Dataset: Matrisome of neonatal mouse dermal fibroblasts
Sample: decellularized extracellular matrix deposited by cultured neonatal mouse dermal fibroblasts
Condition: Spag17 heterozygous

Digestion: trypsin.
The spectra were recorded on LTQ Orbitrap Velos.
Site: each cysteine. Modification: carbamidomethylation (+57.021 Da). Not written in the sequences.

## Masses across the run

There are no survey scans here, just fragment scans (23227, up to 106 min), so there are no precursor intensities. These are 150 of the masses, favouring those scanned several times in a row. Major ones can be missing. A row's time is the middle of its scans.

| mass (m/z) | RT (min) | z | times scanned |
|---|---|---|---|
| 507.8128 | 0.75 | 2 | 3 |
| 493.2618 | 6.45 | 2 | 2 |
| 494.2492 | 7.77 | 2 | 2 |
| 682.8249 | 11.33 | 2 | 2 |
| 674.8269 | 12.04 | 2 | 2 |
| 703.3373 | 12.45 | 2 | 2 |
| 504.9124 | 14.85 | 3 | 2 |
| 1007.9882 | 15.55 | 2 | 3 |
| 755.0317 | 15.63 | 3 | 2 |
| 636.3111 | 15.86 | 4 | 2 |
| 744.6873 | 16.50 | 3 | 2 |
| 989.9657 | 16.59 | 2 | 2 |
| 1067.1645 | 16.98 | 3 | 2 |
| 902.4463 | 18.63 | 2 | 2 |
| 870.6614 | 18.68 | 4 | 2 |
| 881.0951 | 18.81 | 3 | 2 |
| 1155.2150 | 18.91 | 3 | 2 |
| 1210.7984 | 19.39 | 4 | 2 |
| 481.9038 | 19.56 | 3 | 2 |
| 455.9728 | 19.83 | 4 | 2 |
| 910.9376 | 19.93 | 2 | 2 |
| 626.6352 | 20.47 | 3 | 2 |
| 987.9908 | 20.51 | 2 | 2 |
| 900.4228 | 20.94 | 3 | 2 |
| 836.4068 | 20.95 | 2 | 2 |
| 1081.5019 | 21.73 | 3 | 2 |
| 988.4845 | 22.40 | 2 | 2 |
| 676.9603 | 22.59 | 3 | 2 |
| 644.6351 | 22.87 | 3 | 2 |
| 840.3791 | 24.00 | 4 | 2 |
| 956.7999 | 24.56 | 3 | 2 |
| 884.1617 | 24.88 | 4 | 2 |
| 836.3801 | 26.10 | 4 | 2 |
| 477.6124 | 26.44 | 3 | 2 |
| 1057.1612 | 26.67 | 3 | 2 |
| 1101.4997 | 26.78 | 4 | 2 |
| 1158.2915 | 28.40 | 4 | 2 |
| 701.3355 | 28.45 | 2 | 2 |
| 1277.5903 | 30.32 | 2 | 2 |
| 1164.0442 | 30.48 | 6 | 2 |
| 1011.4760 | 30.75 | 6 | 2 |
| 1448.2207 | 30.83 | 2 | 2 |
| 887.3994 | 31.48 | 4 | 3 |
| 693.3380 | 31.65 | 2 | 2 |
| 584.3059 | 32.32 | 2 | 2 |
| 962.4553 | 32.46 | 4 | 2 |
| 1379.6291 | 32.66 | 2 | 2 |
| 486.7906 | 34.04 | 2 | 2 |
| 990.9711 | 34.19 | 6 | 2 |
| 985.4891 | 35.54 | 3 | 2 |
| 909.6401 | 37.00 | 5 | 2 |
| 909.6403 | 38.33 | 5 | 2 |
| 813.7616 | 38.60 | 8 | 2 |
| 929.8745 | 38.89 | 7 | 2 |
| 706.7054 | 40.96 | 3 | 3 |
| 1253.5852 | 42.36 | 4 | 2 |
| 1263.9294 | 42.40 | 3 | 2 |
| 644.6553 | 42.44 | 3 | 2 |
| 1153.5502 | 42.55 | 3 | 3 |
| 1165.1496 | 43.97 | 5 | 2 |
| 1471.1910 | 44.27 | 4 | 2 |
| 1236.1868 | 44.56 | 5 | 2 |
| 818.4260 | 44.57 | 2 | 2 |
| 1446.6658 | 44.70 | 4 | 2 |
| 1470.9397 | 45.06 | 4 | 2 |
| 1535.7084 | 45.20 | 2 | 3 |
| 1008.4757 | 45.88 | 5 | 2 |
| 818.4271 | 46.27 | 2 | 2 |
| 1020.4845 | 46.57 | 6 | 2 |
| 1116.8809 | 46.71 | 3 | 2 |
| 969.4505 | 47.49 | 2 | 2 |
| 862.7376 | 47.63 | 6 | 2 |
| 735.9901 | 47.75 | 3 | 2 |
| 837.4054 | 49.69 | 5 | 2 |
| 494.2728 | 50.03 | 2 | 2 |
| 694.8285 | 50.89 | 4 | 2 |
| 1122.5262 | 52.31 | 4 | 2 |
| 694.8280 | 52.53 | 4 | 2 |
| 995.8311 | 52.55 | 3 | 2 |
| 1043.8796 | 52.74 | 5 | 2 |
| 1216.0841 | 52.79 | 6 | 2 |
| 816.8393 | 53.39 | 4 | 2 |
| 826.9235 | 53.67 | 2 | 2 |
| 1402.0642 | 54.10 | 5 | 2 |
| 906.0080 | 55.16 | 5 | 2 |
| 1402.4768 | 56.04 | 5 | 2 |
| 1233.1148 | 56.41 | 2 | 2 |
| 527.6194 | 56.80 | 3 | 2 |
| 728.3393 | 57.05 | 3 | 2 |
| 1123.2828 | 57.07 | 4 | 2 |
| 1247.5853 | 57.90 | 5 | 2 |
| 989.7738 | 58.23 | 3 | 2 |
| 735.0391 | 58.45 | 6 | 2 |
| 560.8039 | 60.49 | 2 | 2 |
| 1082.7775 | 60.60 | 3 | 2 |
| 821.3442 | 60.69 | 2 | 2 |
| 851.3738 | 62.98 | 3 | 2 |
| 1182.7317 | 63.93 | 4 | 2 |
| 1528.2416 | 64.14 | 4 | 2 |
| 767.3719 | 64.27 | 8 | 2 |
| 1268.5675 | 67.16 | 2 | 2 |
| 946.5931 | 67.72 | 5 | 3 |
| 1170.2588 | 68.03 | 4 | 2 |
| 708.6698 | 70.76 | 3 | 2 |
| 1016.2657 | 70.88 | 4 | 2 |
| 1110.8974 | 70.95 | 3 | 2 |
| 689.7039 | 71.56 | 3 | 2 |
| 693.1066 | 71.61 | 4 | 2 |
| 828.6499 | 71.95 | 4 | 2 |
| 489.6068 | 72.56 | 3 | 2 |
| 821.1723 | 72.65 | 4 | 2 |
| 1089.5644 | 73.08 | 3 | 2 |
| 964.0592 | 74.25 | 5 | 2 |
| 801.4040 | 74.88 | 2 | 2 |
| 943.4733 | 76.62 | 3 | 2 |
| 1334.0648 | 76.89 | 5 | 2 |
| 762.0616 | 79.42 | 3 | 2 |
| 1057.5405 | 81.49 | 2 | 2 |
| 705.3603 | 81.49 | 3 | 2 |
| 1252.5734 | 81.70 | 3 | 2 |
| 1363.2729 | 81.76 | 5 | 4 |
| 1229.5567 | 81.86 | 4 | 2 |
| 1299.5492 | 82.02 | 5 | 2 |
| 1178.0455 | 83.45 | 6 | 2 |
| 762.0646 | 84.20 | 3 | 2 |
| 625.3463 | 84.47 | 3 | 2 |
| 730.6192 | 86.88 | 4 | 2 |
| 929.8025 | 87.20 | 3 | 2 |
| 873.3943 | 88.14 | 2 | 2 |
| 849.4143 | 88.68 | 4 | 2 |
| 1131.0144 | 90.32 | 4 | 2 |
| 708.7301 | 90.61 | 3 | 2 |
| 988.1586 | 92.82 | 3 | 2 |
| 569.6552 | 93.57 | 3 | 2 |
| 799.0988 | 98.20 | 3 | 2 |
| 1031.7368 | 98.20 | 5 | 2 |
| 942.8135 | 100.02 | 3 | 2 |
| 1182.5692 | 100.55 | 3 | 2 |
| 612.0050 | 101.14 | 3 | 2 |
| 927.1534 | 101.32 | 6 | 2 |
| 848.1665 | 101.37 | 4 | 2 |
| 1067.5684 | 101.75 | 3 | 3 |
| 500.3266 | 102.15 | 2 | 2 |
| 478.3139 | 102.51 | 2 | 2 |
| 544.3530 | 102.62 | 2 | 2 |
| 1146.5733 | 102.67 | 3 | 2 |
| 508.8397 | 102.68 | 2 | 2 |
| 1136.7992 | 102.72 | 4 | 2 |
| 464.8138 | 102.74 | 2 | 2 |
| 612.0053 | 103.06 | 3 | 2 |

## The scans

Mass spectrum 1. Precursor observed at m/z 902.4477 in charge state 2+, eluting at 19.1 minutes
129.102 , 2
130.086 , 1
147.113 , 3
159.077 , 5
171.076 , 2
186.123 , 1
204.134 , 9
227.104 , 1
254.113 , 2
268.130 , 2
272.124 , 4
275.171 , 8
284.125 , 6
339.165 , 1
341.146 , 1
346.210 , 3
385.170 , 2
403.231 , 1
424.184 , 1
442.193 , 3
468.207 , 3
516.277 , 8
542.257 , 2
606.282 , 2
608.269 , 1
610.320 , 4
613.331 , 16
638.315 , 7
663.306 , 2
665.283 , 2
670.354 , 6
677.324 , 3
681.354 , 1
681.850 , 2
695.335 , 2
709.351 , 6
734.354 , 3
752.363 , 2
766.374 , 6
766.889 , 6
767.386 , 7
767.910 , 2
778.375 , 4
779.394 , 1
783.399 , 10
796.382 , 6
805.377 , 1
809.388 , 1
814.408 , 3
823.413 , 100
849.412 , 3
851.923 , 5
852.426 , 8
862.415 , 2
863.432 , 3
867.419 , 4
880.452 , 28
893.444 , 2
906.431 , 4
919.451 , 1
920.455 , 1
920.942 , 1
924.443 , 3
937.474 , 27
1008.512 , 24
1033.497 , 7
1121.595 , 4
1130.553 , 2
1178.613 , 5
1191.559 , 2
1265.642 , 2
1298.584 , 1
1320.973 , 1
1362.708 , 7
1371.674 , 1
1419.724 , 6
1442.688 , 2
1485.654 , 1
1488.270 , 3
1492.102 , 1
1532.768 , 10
Proposed peptides:
#1 TGP[Oxidation]P[Oxidation]GPSGIAGPP[Oxidation]GPP[Oxidation]GAAGK: 90%
From: Collagen alpha-2(I) chain (Col1a2, Q01149)
Peak identities: y1-H2O = 129.102; y1-NH3 = 130.086; y1 = 147.113; b2 = 159.077; internal GP[Oxidation] = 171.076; y2-H2O = 186.123; y2 = 204.134; internal P[Oxidation]P[Oxidation] = 227.104; b3-H2O = 254.113; internal P[Oxidation]GP = 268.130; b3 = 272.124; y3 = 275.171; internal GP[Oxidation]P[Oxidation] = 284.125; internal AGPP[Oxidation] = 339.165; internal GP[Oxidation]P[Oxidation]G = 341.146; y4 = 346.210; b4 = 385.170; y5 = 403.231; b5-H2O = 424.184; b5 = 442.193; internal P[Oxidation]P[Oxidation]GPS = 468.207; y6 = 516.277; b7-H2O = 608.269; y7 = 613.331; b8-H2O = 665.283; y8 = 670.354; y16++ = 681.850; y9-NH3 = 766.374; y18++ = 766.889; y18++ isotope = 767.386; b9-H2O = 778.375; y9 = 783.399; b9 = 796.382; y19-H2O++ = 814.408; y19++ = 823.413; b10-H2O = 849.412; y20++ = 851.923; y20++ isotope = 852.426; y10-NH3 = 863.432; b10 = 867.419; y10 = 880.452; parent-H2O++ = 893.444; b11-H2O = 906.431; y11-NH3 = 920.455; b11 = 924.443; y11 = 937.474; y12 = 1008.512; y13 = 1121.595; y14 = 1178.613; b14 = 1191.559; y15 = 1265.642; y16 = 1362.708; y17 = 1419.724; y18 = 1532.768

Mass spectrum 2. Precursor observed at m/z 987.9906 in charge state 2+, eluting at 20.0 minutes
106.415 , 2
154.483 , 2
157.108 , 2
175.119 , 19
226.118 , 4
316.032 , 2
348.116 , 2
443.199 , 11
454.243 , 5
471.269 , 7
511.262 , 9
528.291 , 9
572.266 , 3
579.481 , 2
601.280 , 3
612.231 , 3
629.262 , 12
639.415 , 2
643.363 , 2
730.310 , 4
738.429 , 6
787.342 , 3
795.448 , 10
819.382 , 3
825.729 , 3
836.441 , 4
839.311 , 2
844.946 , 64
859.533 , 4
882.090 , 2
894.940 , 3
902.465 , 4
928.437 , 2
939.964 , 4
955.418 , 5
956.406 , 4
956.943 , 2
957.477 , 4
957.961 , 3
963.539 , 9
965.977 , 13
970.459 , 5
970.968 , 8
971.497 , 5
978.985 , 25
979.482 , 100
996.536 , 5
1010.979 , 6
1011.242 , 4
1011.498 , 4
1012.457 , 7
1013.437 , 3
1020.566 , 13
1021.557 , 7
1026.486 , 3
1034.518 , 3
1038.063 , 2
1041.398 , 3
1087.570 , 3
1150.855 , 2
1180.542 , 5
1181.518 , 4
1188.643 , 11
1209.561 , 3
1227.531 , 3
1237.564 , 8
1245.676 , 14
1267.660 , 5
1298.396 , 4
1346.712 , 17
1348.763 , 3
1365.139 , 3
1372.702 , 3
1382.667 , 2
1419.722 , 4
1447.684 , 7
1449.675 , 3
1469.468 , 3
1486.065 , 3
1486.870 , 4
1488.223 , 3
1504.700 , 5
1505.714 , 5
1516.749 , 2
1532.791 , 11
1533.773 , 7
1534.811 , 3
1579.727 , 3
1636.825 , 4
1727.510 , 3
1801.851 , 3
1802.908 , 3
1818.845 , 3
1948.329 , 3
Proposed peptides:
#1 NGDRGETGPAGPAGPIGPAGAR: 99%
From: Collagen alpha-1(I) chain (Col1a1, P11087)
Peak identities: y1-H2O = 157.108; y1 = 175.119; internal GPA = 226.118; b4 = 443.199; y5-NH3 = 454.243; y5 = 471.269; y6-NH3 = 511.262; y6 = 528.291; b6-NH3 = 612.231; b6 = 629.262; b7 = 730.310; y8 = 738.429; b8 = 787.342; y9 = 795.448; y19-NH3++ = 836.441; y19++ = 844.946; y20++ = 902.465; b10 = 955.418; y11 = 963.539; parent-H2O++ = 978.985; parent-NH3++ = 979.482; b11 = 1012.457; y12 = 1020.566; b13 = 1180.542; y14 = 1188.643; a14 = 1209.561; b14 = 1237.564; y15 = 1245.676; y16 = 1346.712; b16 = 1447.684; b17 = 1504.700; b17 isotope = 1505.714; y18 = 1532.791

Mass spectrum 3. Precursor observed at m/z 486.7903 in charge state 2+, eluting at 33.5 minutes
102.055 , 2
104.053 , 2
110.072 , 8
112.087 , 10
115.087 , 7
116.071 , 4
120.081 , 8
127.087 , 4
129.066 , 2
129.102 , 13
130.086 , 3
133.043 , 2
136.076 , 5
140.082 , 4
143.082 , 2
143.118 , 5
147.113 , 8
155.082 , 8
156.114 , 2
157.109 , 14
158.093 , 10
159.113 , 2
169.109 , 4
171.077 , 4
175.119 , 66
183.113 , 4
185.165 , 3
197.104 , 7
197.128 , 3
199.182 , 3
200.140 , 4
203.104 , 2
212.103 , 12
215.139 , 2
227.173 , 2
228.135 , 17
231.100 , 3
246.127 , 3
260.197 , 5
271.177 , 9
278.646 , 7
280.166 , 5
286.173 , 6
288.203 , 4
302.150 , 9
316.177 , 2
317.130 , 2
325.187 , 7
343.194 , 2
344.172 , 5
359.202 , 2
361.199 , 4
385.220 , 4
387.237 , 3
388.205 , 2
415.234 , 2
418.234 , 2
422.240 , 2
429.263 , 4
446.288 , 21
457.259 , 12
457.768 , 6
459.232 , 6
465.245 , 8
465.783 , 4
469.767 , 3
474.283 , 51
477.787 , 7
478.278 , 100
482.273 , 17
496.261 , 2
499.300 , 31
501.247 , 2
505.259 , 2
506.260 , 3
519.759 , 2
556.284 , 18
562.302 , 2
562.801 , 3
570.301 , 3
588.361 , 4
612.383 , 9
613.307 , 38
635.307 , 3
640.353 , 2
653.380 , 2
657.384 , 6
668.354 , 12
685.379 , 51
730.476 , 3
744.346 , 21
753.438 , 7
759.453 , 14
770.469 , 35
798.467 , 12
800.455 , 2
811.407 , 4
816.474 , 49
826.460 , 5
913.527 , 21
Proposed peptides:
#1 RGFIPNIR: 99%
From: Fibrillin-1 (Fbn1, Q61554) (or a close relative)
Peak identities: immonium R-NH3 = 112.087; immonium F = 120.081; y1-H2O = 157.109; y1-NH3 = 158.093; y1 = 175.119; b2-NH3 = 197.104; internal NI-CO = 200.140; internal PN = 212.103; internal NI = 228.135; y2-NH3 = 271.177; b5++ = 286.173; y2 = 288.203; internal IPN = 325.187; b6++ = 343.194; b3-NH3 = 344.172; b3 = 361.199; y3-NH3 = 385.220; internal GFIP = 415.234; a4 = 446.288; b4-NH3 = 457.259; b4 = 474.283; parent-H2O++ = 477.787; parent-NH3++ = 478.278; y4-NH3 = 482.273; y4 = 499.300; y5 = 612.383; a6 = 657.384; b6-NH3 = 668.354; b6 = 685.379; y6 = 759.453; a7 = 770.469; b7 = 798.467; y7 = 816.474

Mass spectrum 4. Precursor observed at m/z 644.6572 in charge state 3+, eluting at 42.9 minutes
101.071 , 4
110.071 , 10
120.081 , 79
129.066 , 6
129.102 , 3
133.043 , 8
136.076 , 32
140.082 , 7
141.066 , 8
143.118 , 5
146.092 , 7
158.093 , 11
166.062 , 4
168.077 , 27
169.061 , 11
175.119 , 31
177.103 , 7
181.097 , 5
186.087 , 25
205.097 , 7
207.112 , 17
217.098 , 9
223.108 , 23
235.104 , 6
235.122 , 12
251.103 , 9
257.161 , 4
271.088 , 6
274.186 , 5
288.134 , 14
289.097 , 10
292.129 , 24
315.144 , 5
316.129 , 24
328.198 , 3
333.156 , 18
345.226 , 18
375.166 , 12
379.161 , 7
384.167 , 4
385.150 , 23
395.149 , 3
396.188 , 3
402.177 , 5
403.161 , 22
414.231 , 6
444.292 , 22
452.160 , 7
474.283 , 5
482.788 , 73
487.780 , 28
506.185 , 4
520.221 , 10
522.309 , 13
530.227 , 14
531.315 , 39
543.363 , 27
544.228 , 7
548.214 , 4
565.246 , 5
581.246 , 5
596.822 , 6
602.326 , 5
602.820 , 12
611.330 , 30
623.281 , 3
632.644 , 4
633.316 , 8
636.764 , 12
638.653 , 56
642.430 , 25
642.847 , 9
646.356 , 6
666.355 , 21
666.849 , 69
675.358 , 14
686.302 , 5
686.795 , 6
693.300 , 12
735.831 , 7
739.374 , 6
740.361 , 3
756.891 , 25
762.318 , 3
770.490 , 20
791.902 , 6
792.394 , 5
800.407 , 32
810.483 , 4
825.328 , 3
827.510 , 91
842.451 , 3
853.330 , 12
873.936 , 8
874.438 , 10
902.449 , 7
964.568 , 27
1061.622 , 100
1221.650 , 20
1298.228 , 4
Proposed peptides:
#1 QGFSYQCPHGQVVVAVR: 99%
From: Dermatopontin (Dpt, Q9QZZ6)
Peak identities: a1 = 101.071; immonium H = 110.071; immonium F = 120.081; immonium C(cam) = 133.043; immonium Y = 136.076; a2 = 158.093; b2-H2O = 168.077; b2-NH3 = 169.061; y1 = 175.119; internal GF-CO = 177.103; b2 = 186.087; internal GF = 205.097; internal SY-CO = 223.108; internal PH = 235.122; internal SY = 251.103; y2-NH3 = 257.161; y2 = 274.186; internal QC = 289.097; internal YQ = 292.129; b3-H2O = 315.144; b3-NH3 = 316.129; y3-NH3 = 328.198; b3 = 333.156; y3 = 345.226; internal SYQ = 379.161; internal CPH = 395.149; b4-H2O = 402.177; b4-NH3 = 403.161; y4 = 444.292; internal YQC = 452.160; y9++ = 482.788; y10++ = 531.315; y5 = 543.363; b9-H2O++ = 544.228; b5-H2O = 565.246; y11-NH3++ = 602.820; y11++ = 611.330; b11-H2O++ = 636.764; parent-H2O+++ = 638.653; y6 = 642.430; y12-NH3++ = 666.849; y12++ = 675.358; b12-H2O++ = 686.302; b12-NH3++ = 686.795; b6-H2O = 693.300; b13-H2O++ = 735.831; y13++ = 756.891; y7 = 770.490; y14++ = 800.407; y8-NH3 = 810.483; y8 = 827.510; b7-H2O = 853.330; y15++ = 873.936; y15++ isotope = 874.438; y16++ = 902.449; y9 = 964.568; y10 = 1061.622; y11 = 1221.650

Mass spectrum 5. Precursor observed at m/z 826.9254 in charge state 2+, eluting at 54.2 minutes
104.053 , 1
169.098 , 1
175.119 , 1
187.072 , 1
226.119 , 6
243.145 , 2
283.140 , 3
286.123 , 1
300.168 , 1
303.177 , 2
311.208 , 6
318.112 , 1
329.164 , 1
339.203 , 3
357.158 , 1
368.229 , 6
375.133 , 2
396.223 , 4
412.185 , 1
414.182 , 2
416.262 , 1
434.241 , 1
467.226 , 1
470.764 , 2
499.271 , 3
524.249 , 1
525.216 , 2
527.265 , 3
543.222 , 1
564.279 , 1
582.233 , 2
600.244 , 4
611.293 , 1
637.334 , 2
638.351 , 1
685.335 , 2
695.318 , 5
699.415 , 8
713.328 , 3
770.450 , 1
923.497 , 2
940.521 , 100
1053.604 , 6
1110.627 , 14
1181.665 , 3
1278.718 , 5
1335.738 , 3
Proposed peptides:
#1 GEMGPAGIP[Oxidation]GAP[Oxidation]GLIGAR: 75%
From: Collagen alpha-1(III) chain (Col3a1, P08121), if the peptide is right
Peak identities: immonium M = 104.053; internal PA = 169.098; y1 = 175.119; b2 = 187.072; internal GPA = 226.119; internal GPAG = 283.140; internal MGP = 286.123; y3 = 303.177; b3 = 318.112; internal PAGI = 339.203; internal MGPA = 357.158; b4 = 375.133; internal P[Oxidation]GAP[Oxidation]G = 412.185; y4 = 416.262; y10++ = 470.764; b6-H2O = 525.216; b6 = 543.222; b7-H2O = 582.233; b7 = 600.244; a8 = 685.335; b8-H2O = 695.318; y7 = 699.415; b8 = 713.328; y8 = 770.450; y10-NH3 = 923.497; y10 = 940.521; y11 = 1053.604; y12 = 1110.627; y13 = 1181.665; y14 = 1278.718; y15 = 1335.738

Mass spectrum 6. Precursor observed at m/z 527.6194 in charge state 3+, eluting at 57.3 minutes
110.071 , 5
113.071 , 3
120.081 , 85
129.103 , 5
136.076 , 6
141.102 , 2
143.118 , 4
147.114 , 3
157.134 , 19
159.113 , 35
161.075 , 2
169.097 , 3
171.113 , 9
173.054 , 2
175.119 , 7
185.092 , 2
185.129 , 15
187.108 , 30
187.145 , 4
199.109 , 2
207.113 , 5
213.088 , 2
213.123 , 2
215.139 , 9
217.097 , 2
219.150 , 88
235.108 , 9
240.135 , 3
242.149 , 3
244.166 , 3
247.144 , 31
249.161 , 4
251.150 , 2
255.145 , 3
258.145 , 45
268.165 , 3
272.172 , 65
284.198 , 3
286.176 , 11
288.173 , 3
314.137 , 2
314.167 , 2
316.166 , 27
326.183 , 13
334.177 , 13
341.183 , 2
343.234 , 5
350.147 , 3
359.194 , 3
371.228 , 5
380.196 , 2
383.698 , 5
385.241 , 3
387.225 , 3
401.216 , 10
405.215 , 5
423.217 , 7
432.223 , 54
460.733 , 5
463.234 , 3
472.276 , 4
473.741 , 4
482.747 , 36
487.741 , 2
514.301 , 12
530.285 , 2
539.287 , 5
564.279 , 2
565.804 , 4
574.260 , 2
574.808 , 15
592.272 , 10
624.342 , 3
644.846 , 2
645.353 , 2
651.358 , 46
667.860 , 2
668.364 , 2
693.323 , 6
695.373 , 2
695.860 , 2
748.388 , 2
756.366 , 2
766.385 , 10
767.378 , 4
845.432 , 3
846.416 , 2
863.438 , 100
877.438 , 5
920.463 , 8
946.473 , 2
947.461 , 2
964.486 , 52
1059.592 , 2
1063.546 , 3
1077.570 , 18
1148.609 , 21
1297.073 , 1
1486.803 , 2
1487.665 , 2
Proposed peptides:
#1 VFSVAITPDHLEPR: 99%
From: Collagen alpha-1(VI) chain (Col6a1, Q04857)
Peak identities: immonium H = 110.071; immonium F = 120.081; internal VA-CO = 143.118; internal AI-CO = 157.134; internal SV-CO = 159.113; internal SV-H2O = 169.097; internal VA = 171.113; y1 = 175.119; internal PD-CO = 185.092; internal AI = 185.129; internal SV = 187.108; internal IT-CO = 187.145; internal TP = 199.109; internal FS-CO = 207.113; internal PD = 213.088; internal IT = 215.139; internal FS-H2O = 217.097; a2 = 219.150; internal FS = 235.108; internal SVA-H2O = 240.135; b2 = 247.144; internal HL = 251.150; y2-NH3 = 255.145; internal SVA = 258.145; internal AIT-H2O = 268.165; y2 = 272.172; internal VAI = 284.198; internal AIT = 286.176; internal TPD = 314.137; b3-H2O = 316.166; y5++ = 326.183; b3 = 334.177; internal PDH = 350.147; internal SVAI = 371.228; internal HLE = 380.196; y6++ = 383.698; y3 = 401.216; internal FSVA = 405.215; y7-H2O++ = 423.217; y7++ = 432.223; internal PDHL = 463.234; y8-H2O++ = 473.741; y8++ = 482.747; y4 = 514.301; y9-H2O++ = 530.285; y9++ = 539.287; y10-H2O++ = 565.804; y10++ = 574.808; internal PDHLE = 592.272; y11++ = 624.342; y5 = 651.358; y12++ = 667.860; y12++ isotope = 668.364; y6 = 766.385; y7-H2O = 845.432; y7-NH3 = 846.416; y7 = 863.438; y8-H2O = 946.473; y8-NH3 = 947.461; y8 = 964.486; y9 = 1077.570; y10 = 1148.609

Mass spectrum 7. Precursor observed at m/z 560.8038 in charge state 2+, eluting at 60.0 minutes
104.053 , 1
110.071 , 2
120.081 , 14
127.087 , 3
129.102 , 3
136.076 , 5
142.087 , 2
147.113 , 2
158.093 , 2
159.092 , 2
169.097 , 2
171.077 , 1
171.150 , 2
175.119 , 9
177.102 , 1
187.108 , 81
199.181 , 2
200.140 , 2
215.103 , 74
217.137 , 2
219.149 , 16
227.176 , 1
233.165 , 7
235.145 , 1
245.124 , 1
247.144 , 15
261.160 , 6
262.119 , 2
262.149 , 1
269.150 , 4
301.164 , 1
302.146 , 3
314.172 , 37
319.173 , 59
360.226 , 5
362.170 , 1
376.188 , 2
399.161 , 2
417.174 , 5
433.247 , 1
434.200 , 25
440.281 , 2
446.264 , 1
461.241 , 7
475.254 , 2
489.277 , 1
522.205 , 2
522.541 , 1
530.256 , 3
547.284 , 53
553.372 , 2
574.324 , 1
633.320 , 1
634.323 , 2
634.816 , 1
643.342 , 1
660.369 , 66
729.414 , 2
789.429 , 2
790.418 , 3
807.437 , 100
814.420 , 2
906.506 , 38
Proposed peptides:
#1 DVVFLIDGSR: 99%
From: Collagen alpha-3(VI) chain (Col6a3, E9PWQ3)
Peak identities: immonium F = 120.081; y1-NH3 = 158.093; y1 = 175.119; a2 = 187.108; internal LI-CO = 199.181; b2 = 215.103; internal VF-CO = 219.149; internal LI = 227.176; internal FL-CO = 233.165; y2-NH3 = 245.124; internal VF = 247.144; internal FL = 261.160; y2 = 262.149; y3-H2O = 301.164; y3-NH3 = 302.146; b3 = 314.172; y3 = 319.173; internal VFL = 360.226; y4-NH3 = 417.174; a4 = 433.247; y4 = 434.200; b4 = 461.241; y5-NH3 = 530.256; y5 = 547.284; b5 = 574.324; y6-NH3 = 643.342; y6 = 660.369; y7-H2O = 789.429; y7-NH3 = 790.418; y7 = 807.437; y8 = 906.506

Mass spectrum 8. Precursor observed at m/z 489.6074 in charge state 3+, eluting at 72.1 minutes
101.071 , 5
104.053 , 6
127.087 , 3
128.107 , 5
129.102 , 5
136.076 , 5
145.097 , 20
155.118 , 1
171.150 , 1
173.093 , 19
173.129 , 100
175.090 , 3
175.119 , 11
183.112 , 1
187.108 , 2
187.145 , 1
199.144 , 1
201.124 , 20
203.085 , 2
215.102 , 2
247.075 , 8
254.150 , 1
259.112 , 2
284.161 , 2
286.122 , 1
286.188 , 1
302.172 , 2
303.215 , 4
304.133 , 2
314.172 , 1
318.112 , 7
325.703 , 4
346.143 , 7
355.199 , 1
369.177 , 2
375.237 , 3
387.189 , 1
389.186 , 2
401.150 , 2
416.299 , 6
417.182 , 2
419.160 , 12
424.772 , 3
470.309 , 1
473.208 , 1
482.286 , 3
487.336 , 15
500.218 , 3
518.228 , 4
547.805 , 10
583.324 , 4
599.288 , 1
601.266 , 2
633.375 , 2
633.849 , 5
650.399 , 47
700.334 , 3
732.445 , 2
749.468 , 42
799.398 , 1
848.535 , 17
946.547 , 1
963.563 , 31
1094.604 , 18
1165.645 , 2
Proposed peptides:
#1 TVTAMDVVYALKR: 99%
From: Histone H4 (H4c1, P62806)
Peak identities: immonium M = 104.053; immonium Y = 136.076; internal TA-CO = 145.097; internal VV-CO = 171.150; internal TA = 173.093; a2 = 173.129; internal AM-CO = 175.090; y1 = 175.119; b2-H2O = 183.112; internal DV-CO = 187.108; internal VV = 199.144; b2 = 201.124; internal AM = 203.085; internal DV = 215.102; internal MD = 247.075; b3-H2O = 284.161; internal TAM-H2O = 286.122; y2-NH3 = 286.188; b3 = 302.172; y2 = 303.215; internal TAM = 304.133; internal DVV = 314.172; internal AMD = 318.112; y5++ = 325.703; internal MDV = 346.143; b4-H2O = 355.199; y6++ = 375.237; y3 = 416.299; internal AMDV = 417.182; internal TAMD = 419.160; y7++ = 424.772; y4-NH3 = 470.309; y8++ = 482.286; y4 = 487.336; y9++ = 547.805; y10++ = 583.324; b6-H2O = 601.266; y5-NH3 = 633.375; y11++ = 633.849; y5 = 650.399; b7-H2O = 700.334; y6-NH3 = 732.445; y6 = 749.468; b8-H2O = 799.398; y7 = 848.535; y8 = 963.563; y9 = 1094.604; y10 = 1165.645

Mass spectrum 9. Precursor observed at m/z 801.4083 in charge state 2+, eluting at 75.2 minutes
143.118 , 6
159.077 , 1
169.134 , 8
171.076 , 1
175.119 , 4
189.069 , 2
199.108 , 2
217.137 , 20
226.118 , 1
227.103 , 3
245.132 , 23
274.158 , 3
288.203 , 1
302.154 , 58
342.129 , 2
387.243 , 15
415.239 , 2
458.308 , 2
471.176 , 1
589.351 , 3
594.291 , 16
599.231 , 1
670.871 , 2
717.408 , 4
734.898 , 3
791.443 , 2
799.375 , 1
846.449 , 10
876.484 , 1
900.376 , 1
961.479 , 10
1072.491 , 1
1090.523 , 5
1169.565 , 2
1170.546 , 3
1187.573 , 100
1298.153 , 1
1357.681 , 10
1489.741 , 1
Proposed peptides:
#1 IMGIPEDEQMGLLR: 99%
From: Myosin-9 (Myh9, Q8VDD5)
Peak identities: y1 = 175.119; internal MG = 189.069; internal PE-CO = 199.108; a2 = 217.137; internal PE = 227.103; b2 = 245.132; a3 = 274.158; y2 = 288.203; b3 = 302.154; internal PED = 342.129; a4 = 387.243; b4 = 415.239; y4 = 458.308; internal PEDE = 471.176; y5 = 589.351; y10++ = 594.291; internal PEDEQ = 599.231; y6 = 717.408; y7 = 846.449; y8 = 961.479; y9 = 1090.523; y10-H2O = 1169.565; y10-NH3 = 1170.546; y10 = 1187.573; y12 = 1357.681

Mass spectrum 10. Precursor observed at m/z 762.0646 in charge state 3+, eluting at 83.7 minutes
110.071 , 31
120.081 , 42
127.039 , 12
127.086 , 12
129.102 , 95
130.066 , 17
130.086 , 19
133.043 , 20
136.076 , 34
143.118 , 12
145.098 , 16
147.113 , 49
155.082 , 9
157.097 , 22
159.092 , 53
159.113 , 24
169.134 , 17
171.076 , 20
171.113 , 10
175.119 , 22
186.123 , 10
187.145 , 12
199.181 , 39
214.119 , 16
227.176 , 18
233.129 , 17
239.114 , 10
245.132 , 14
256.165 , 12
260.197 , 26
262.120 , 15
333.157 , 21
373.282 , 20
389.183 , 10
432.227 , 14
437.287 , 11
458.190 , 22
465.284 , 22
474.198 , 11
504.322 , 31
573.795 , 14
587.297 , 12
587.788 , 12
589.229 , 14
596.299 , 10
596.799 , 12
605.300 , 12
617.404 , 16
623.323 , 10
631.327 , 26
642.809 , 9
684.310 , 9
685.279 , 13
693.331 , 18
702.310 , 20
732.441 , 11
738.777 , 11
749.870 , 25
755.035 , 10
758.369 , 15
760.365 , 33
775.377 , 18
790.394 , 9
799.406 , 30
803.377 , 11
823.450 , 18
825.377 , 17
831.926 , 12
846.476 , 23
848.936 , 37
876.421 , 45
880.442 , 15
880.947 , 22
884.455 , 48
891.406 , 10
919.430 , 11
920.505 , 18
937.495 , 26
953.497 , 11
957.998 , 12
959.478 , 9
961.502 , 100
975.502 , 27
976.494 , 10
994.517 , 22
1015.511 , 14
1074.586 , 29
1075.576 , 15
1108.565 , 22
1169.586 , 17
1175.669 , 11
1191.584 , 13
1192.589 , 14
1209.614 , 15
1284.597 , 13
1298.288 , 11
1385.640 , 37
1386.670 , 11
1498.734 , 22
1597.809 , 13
Proposed peptides:
#1 GVVNFAVVITDGHVTGSPCGGIK: 99%
From: Collagen alpha-2(VI) chain (Col6a2, Q02788)
Peak identities: immonium H = 110.071; immonium F = 120.081; a2 = 129.102; y1-NH3 = 130.086; immonium C(cam) = 133.043; y1 = 147.113; b2 = 157.097; y3++ = 159.113; b3 = 256.165; y2 = 260.197; internal NFA = 333.157; internal VNFA = 432.227; y6 = 631.327; y13++ = 642.809; y14-H2O++ = 684.310; y14++ = 693.331; y15++ = 749.870; y8 = 775.377; y16-H2O++ = 790.394; y16++ = 799.406; y17++ = 848.936; y9 = 876.421; y18++ = 884.455; y19++ = 957.998; y10 = 975.502; y12 = 1169.586; y13 = 1284.597; y14 = 1385.640; y15 = 1498.734; y16 = 1597.809

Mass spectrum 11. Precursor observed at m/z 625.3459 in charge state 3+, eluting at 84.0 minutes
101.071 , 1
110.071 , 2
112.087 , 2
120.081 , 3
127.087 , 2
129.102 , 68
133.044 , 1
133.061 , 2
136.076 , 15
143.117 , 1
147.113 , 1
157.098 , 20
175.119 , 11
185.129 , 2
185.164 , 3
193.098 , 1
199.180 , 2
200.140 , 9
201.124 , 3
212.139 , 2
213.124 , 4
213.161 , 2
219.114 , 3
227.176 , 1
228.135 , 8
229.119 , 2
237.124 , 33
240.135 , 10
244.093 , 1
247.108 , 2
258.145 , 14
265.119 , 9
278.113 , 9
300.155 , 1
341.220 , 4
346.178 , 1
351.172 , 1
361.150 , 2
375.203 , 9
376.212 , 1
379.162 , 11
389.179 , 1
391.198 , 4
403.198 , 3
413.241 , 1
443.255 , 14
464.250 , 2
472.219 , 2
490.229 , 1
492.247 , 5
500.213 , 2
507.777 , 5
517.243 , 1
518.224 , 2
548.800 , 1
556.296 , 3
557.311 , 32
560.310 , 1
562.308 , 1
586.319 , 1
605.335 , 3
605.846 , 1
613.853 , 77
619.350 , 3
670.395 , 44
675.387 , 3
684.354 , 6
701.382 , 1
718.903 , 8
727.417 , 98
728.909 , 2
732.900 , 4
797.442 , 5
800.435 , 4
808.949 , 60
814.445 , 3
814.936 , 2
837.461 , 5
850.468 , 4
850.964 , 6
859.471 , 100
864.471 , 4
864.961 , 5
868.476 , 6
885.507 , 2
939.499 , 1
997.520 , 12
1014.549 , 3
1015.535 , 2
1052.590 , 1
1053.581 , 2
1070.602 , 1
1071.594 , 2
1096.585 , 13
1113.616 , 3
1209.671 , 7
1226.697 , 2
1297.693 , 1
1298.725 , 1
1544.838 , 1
Proposed peptides:
#1 GVTYNIIVEALQNQRR: 99%
From: Fibronectin (Fn1, P11276)
Peak identities: immonium Q = 101.071; immonium R-NH3 = 112.087; a2 = 129.102; immonium Y = 136.076; b2 = 157.098; y1 = 175.119; internal AL = 185.129; internal IV-CO = 185.164; internal II-CO = 199.180; internal NI-CO = 200.140; internal VT = 201.124; internal IV = 213.161; internal II = 227.176; internal NI = 228.135; internal VE = 229.119; internal TY-CO = 237.124; b3-H2O = 240.135; internal TY-H2O = 247.108; b3 = 258.145; internal TY = 265.119; internal YN = 278.113; internal VEA = 300.155; internal NII = 341.220; internal TYN-H2O = 361.150; internal TYN = 379.162; internal YNI = 391.198; b4-H2O = 403.198; internal IVEA = 413.241; y7++ = 443.255; internal TYNI = 492.247; y8++ = 507.777; b5-H2O = 517.243; b5-NH3 = 518.224; y9-NH3++ = 548.800; y4-NH3 = 556.296; y9++ = 557.311; y10-NH3++ = 605.335; y10++ = 613.853; parent-H2O+++ = 619.350; y11++ = 670.395; y5-NH3 = 684.354; y5 = 701.382; y12-NH3++ = 718.903; y12++ = 727.417; y6-NH3 = 797.442; y13-NH3++ = 800.435; y13++ = 808.949; b15++ = 850.468; y14-NH3++ = 850.964; y14++ = 859.471; y7-NH3 = 868.476; y7 = 885.507; y8-NH3 = 997.520; y8 = 1014.549; y9-NH3 = 1096.585; y9 = 1113.616; y10-NH3 = 1209.671; y10 = 1226.697

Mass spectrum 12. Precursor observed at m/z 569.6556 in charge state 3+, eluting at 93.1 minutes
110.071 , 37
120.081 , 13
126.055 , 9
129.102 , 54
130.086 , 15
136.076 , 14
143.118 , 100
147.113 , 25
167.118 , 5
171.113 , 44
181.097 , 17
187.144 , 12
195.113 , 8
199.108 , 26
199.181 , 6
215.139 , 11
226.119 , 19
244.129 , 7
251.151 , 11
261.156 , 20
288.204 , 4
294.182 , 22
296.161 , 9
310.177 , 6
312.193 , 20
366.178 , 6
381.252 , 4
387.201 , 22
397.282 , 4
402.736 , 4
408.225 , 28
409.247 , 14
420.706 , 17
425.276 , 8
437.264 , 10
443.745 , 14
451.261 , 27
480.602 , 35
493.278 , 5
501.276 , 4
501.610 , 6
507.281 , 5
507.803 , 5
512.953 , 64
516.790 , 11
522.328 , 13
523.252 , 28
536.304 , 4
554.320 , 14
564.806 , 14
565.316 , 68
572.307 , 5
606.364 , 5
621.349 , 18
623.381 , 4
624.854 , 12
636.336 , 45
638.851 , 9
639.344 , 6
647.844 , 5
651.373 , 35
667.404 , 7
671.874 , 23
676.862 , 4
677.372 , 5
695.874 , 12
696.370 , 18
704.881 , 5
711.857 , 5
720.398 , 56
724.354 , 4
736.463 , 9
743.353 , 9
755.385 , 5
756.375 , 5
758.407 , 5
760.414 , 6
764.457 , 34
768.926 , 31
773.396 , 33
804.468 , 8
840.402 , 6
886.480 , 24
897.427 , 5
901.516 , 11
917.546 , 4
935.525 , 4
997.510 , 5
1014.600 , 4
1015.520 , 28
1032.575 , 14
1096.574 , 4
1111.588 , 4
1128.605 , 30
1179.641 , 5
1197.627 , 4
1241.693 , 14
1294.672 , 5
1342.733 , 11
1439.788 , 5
Proposed peptides:
#1 GLPPTLLELHLDFNK: 99%
From: Asporin (Aspn, Q99MQ4)
Peak identities: immonium H = 110.071; immonium F = 120.081; y1-H2O = 129.102; y1-NH3 = 130.086; a2 = 143.118; y1 = 147.113; internal PP-CO = 167.118; b2 = 171.113; internal PT-H2O = 181.097; internal TL-CO = 187.144; internal PP = 195.113; internal PT = 199.108; internal TL = 215.139; y2-NH3 = 244.129; internal LH = 251.151; y2 = 261.156; internal PTL-H2O = 294.182; internal PPT = 296.161; internal PTL = 312.193; internal HLD = 366.178; y6++ = 387.201; y3 = 408.225; internal LPPT = 409.247; internal PTLL = 425.276; y7++ = 443.745; y12+++ = 480.602; internal LELH = 493.278; y13+++ = 512.953; internal PPTLL = 522.328; y4 = 523.252; internal PTLLE = 554.320; y9++ = 564.806; y10++ = 621.349; y5 = 636.336; internal PPTLLE = 651.373; internal PTLLEL = 667.404; y11++ = 671.874; y12++ = 720.398; y6-H2O = 755.385; y6-NH3 = 756.375; y13-NH3++ = 760.414; y13++ = 768.926; y6 = 773.396; y7 = 886.480; y8-H2O = 997.510; y8 = 1015.520; y9-NH3 = 1111.588; y9 = 1128.605; y10 = 1241.693; y11 = 1342.733; y12 = 1439.788

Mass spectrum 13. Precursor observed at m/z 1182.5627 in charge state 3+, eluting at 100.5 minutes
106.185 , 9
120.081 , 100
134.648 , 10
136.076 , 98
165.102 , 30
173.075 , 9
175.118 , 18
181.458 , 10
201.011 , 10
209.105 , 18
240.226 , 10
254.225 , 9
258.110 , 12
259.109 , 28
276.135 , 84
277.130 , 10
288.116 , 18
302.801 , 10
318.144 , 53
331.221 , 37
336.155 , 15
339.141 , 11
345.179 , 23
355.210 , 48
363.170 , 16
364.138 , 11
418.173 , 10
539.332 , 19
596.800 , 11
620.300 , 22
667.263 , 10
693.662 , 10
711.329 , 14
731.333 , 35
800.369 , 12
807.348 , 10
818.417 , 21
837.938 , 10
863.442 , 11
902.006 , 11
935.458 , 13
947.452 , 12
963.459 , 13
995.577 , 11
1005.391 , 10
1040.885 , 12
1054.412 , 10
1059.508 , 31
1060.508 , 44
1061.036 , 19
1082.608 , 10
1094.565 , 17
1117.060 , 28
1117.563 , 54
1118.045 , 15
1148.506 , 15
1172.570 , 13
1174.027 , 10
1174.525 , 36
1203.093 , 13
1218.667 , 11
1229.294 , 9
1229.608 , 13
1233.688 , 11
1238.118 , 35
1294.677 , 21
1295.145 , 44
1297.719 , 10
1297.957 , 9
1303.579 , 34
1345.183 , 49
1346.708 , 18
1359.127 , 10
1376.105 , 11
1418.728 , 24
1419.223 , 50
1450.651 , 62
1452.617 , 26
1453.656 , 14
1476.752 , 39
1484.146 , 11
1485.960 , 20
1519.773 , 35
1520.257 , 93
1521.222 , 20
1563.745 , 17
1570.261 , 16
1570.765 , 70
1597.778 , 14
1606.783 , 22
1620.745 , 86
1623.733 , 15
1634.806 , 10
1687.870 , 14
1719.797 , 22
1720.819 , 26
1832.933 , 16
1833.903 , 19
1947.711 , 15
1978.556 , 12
Proposed peptides:
#1 ATYATSDFTLLELNNAANPAFNLFWAGWDRR: 90%
From: Protease 1 (P15636, Achromobacter lyticus), a common contaminant
Peak identities: immonium F = 120.081; immonium Y = 136.076; y1 = 175.118; b3-H2O = 318.144; y2 = 331.221; b3 = 336.155; y5++ = 345.179; y13++ = 818.417; y18++ = 1060.508; y19++ = 1117.060; y19++ isotope = 1117.563; y20-H2O++ = 1172.570; y21-NH3++ = 1229.608; y21++ = 1238.118; y22++ = 1294.677; y23++ = 1345.183; y24++ = 1418.728; y24++ isotope = 1419.223; y26++ = 1519.773; y27++ = 1570.261

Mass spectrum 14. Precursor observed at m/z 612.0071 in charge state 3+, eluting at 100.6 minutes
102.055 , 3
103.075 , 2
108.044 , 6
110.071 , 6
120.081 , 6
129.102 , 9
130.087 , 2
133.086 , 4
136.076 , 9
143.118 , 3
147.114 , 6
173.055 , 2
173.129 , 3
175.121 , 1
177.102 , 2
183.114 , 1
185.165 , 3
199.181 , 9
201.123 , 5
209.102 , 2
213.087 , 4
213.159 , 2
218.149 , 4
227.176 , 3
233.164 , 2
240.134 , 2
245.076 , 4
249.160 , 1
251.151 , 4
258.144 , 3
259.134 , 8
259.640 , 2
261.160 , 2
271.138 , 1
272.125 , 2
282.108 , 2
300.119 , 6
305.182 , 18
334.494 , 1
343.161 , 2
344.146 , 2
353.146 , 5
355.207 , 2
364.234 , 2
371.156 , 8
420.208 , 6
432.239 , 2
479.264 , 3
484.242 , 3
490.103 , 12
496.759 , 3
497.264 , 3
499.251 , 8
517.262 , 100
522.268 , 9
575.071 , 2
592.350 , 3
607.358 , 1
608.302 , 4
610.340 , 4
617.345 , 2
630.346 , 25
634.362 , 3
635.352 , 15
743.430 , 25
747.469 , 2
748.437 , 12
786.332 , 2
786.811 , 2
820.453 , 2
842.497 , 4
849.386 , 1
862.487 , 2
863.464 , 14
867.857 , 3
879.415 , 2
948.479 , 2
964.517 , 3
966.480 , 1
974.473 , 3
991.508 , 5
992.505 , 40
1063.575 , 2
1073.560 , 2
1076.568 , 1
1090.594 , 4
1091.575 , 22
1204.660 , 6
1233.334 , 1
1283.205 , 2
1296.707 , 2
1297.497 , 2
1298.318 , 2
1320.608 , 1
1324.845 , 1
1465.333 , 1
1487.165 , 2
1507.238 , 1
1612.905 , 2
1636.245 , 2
Proposed peptides:
#1 N[Deamidated]GVIHLIDEVLIPDSAK: 99%
From: Periostin (Postn, Q62009)
Peak identities: immonium E = 102.055; immonium H = 110.071; y1-H2O = 129.102; y1-NH3 = 130.087; y1 = 147.114; b2 = 173.055; internal VI-CO = 185.165; internal LI-CO = 199.181; y2-NH3 = 201.123; internal PD = 213.087; internal VI = 213.159; y2 = 218.149; internal LI = 227.176; internal DE = 245.076; internal IH = 251.151; y5++ = 259.134; b3 = 272.125; internal PDS-H2O = 282.108; internal PDS = 300.119; y3 = 305.182; internal DEV = 344.146; internal IHL = 364.234; internal PDSA = 371.156; y4 = 420.208; b8++ = 432.239; internal HLID = 479.264; b9++ = 496.759; b9++ isotope = 497.264; y5-H2O = 499.251; y5 = 517.262; b5 = 522.268; a6 = 607.358; b6-H2O = 617.345; y6 = 630.346; b6 = 635.352; y7 = 743.430; b7 = 748.437; y8 = 842.497; b8 = 863.464; a9 = 964.517; b9 = 992.505; a10 = 1063.575; b10-H2O = 1073.560; b10 = 1091.575; b11 = 1204.660

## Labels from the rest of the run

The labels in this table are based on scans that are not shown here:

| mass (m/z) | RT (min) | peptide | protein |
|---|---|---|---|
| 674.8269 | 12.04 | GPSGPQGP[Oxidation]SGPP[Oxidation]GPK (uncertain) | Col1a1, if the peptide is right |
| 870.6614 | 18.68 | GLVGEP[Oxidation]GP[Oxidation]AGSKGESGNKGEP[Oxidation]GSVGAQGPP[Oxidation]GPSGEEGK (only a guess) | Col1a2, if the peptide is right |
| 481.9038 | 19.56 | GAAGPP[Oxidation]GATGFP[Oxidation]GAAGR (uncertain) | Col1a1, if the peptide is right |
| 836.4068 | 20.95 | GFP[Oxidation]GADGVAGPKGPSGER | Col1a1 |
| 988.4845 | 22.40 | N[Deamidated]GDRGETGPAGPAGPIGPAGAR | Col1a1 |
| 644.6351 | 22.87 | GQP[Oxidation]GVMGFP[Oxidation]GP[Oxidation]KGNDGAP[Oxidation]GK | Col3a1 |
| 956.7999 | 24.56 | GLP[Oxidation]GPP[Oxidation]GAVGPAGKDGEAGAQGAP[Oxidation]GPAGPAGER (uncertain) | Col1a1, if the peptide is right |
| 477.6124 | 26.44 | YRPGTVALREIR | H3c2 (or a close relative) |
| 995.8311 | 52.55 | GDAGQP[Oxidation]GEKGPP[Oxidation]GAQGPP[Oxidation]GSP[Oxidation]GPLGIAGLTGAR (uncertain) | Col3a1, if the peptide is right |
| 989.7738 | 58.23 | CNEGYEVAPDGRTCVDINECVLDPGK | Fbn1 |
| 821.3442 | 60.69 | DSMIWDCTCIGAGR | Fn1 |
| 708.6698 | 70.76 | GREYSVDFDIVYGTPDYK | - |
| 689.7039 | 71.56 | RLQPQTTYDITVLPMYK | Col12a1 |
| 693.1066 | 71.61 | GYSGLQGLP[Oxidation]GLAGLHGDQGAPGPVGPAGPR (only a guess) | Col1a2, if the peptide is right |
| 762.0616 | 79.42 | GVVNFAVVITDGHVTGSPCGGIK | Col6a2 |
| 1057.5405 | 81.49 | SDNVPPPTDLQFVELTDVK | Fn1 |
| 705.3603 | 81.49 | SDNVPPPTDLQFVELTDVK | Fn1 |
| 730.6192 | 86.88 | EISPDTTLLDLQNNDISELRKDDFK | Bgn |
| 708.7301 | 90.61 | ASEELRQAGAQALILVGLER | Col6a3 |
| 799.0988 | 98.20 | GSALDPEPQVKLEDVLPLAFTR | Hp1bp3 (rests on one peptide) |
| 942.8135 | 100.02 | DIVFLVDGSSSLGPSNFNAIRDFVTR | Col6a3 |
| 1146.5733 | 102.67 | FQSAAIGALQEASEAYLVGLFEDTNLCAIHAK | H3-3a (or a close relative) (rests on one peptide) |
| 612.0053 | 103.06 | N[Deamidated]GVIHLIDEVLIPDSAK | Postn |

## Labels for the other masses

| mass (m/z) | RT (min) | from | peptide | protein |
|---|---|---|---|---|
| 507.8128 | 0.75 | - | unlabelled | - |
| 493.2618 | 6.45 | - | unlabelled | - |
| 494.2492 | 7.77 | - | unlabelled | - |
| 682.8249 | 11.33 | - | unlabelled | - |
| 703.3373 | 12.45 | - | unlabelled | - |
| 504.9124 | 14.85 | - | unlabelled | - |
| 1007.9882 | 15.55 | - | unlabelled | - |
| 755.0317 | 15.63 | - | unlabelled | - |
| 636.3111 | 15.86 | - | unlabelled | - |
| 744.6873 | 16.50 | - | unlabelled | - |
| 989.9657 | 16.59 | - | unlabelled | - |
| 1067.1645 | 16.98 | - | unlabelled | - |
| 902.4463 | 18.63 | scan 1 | TGP[Oxidation]P[Oxidation]GPSGIAGPP[Oxidation]GPP[Oxidation]GAAGK | Col1a2 |
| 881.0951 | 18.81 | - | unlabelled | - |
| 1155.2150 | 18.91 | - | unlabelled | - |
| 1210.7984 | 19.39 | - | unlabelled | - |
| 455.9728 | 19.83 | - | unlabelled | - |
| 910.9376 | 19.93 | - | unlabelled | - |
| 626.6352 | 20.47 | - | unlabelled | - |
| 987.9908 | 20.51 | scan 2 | NGDRGETGPAGPAGPIGPAGAR | Col1a1 |
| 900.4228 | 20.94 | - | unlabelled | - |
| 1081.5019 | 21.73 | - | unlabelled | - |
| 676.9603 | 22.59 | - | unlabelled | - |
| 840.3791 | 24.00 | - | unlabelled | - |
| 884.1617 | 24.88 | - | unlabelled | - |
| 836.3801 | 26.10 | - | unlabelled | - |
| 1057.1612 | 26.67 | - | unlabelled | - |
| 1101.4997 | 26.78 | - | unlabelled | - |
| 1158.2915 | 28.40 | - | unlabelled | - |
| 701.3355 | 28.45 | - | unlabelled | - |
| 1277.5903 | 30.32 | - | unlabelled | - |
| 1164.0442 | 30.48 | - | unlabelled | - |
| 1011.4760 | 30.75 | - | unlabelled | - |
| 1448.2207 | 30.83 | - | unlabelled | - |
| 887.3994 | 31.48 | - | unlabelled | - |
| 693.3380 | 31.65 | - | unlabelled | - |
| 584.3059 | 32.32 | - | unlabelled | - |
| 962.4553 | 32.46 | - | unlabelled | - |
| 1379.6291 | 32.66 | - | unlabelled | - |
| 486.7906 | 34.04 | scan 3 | RGFIPNIR | Fbn1 (or a close relative) |
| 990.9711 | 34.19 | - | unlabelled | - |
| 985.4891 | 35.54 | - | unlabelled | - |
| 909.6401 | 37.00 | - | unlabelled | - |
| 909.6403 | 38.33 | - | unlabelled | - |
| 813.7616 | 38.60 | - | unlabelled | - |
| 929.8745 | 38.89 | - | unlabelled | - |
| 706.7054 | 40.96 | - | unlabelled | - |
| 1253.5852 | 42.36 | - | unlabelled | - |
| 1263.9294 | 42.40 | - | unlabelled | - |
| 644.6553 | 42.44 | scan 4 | QGFSYQCPHGQVVVAVR | Dpt |
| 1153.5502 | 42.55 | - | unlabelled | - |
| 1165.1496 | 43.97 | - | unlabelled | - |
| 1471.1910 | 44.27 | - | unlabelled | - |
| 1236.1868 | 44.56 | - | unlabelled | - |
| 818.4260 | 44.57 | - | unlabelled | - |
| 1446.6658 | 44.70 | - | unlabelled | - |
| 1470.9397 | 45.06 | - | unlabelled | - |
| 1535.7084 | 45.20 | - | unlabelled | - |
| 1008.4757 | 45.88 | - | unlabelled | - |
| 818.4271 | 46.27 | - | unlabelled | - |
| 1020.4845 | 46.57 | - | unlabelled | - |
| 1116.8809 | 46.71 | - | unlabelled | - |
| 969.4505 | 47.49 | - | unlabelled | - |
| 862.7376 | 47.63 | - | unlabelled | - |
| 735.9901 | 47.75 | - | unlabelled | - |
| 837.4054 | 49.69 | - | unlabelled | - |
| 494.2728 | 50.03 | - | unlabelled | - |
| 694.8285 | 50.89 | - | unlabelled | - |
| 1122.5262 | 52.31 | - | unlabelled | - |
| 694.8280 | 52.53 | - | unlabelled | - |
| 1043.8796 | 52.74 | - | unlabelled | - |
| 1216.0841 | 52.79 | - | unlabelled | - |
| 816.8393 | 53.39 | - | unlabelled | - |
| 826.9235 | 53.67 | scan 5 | GEMGPAGIP[Oxidation]GAP[Oxidation]GLIGAR (uncertain) | Col3a1, if the peptide is right |
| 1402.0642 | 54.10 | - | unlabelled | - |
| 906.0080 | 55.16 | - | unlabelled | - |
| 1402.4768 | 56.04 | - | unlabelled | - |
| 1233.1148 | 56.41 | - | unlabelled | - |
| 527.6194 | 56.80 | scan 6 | VFSVAITPDHLEPR | Col6a1 |
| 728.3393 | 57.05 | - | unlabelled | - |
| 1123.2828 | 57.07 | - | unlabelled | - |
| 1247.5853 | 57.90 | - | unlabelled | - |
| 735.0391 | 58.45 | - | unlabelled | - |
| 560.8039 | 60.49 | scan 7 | DVVFLIDGSR | Col6a3 |
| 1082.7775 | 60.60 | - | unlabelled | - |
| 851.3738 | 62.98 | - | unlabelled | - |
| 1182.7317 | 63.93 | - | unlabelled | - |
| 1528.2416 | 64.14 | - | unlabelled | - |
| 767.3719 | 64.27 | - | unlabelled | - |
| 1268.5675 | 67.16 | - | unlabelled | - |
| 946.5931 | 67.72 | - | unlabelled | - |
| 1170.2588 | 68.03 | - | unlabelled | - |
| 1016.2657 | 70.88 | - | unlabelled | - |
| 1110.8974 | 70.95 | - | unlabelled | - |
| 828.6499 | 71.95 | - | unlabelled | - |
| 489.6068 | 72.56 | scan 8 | TVTAMDVVYALKR | H4c1 |
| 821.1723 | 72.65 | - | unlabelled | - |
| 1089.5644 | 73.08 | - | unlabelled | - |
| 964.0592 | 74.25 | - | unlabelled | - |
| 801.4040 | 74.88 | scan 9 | IMGIPEDEQMGLLR | Myh9 |
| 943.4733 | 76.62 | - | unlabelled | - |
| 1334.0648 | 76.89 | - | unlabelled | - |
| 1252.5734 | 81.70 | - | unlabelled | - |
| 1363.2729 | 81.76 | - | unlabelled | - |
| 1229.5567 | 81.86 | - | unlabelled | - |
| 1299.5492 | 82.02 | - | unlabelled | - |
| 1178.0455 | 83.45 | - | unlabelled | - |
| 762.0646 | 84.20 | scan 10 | GVVNFAVVITDGHVTGSPCGGIK | Col6a2 |
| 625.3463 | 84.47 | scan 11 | GVTYNIIVEALQNQRR | Fn1 |
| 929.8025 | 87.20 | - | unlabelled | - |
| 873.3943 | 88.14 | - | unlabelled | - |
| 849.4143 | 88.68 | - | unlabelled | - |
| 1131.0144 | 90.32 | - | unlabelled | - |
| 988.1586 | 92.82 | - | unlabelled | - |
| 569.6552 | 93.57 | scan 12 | GLPPTLLELHLDFNK | Aspn |
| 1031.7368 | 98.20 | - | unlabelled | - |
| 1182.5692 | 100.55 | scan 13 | ATYATSDFTLLELNNAANPAFNLFWAGWDRR | Protease 1 (P15636) of Achromobacter lyticus, a contaminant |
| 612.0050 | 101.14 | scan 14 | N[Deamidated]GVIHLIDEVLIPDSAK | Postn |
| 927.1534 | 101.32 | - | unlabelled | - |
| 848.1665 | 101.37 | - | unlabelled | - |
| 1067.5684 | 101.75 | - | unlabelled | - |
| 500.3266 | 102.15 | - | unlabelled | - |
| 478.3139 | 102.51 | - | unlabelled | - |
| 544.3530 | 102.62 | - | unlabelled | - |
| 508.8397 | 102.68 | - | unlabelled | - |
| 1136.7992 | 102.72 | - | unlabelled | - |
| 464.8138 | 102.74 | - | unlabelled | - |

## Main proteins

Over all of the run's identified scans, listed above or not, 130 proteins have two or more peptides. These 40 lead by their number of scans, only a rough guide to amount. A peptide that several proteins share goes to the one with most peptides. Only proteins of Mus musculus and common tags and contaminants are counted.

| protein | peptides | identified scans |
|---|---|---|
| Fibrillin-1 (Fbn1, Q61554) | 122 | 411 |
| Collagen alpha-1(I) chain (Col1a1, P11087) | 70 | 399 |
| Collagen alpha-2(I) chain (Col1a2, Q01149) | 64 | 307 |
| Fibronectin (Fn1, P11276) | 113 | 265 |
| Collagen alpha-3(VI) chain (Col6a3, E9PWQ3) | 115 | 237 |
| Periostin (Postn, Q62009) | 46 | 215 |
| Collagen alpha-1(XII) chain (Col12a1, Q60847) | 99 | 171 |
| Myosin-9 (Myh9, Q8VDD5) | 98 | 170 |
| Collagen alpha-1(III) chain (Col3a1, P08121) | 45 | 111 |
| Histone H4 (H4c1, P62806) | 16 | 103 |
| Biglycan (Bgn, P28653) | 22 | 89 |
| Tenascin (Tnc, Q80YX1) | 53 | 82 |
| Collagen alpha-2(VI) chain (Col6a2, Q02788) | 30 | 81 |
| Collagen alpha-1(VI) chain (Col6a1, Q04857) | 34 | 78 |
| Histone H2AX (H2ax, P27661) (or a close relative) | 6 | 78 |
| Fibrillin-2 (Fbn2, Q61555) | 43 | 64 |
| Actin, cytoplasmic 2 (Actg1, P63260) | 19 | 62 |
| Fibulin-2 (Fbln2, P37889) | 32 | 52 |
| Histone H2B type 1-C/E/G (H2bc4, Q6ZWY9) (or a close relative) | 4 | 47 |
| Serpin H1 (Serpinh1, P19324) | 19 | 41 |
| Decorin (Dcn, P28654) | 19 | 38 |
| Histone H3.2 (H3c2, P84228) | 12 | 38 |
| Basement membrane-specific heparan sulfate proteoglycan core protein (Hspg2, Q05793) | 29 | 37 |
| Vimentin (Vim, P20152) | 24 | 36 |
| Asporin (Aspn, Q99MQ4) | 15 | 34 |
| Lumican (Lum, P51885) | 16 | 32 |
| EMILIN-1 (Emilin1, Q99K41) | 25 | 30 |
| Myosin-10 (Myh10, Q61879) | 23 | 25 |
| Tubulin alpha-1A chain (Tuba1a, P68369) (or a close relative) | 16 | 25 |
| Collagen alpha-1(V) chain (Col5a1, O88207) | 15 | 25 |
| Albumin (ALB, P02769, Bos taurus), a common contaminant | 20 | 24 |
| Ribosome-binding protein 1 (Rrbp1, Q99PL5) | 18 | 23 |
| Prolargin (Prelp, Q9JK53) | 15 | 23 |
| Prelamin-A/C (Lmna, P48678) | 17 | 18 |
| Tubulin beta-5 chain (Tubb5, P99024) | 12 | 17 |
| Collagen alpha-2(V) chain (Col5a2, Q3U962) | 11 | 17 |
| Myosin light polypeptide 6 (Myl6, Q60605) | 11 | 17 |
| Core histone macro-H2A.1 (Macroh2a1, Q9QZQ8) | 11 | 17 |
| Dermatopontin (Dpt, Q9QZZ6) | 9 | 17 |
| Hemoglobin fetal subunit beta (P02081, Bos taurus), a common contaminant | 10 | 16 |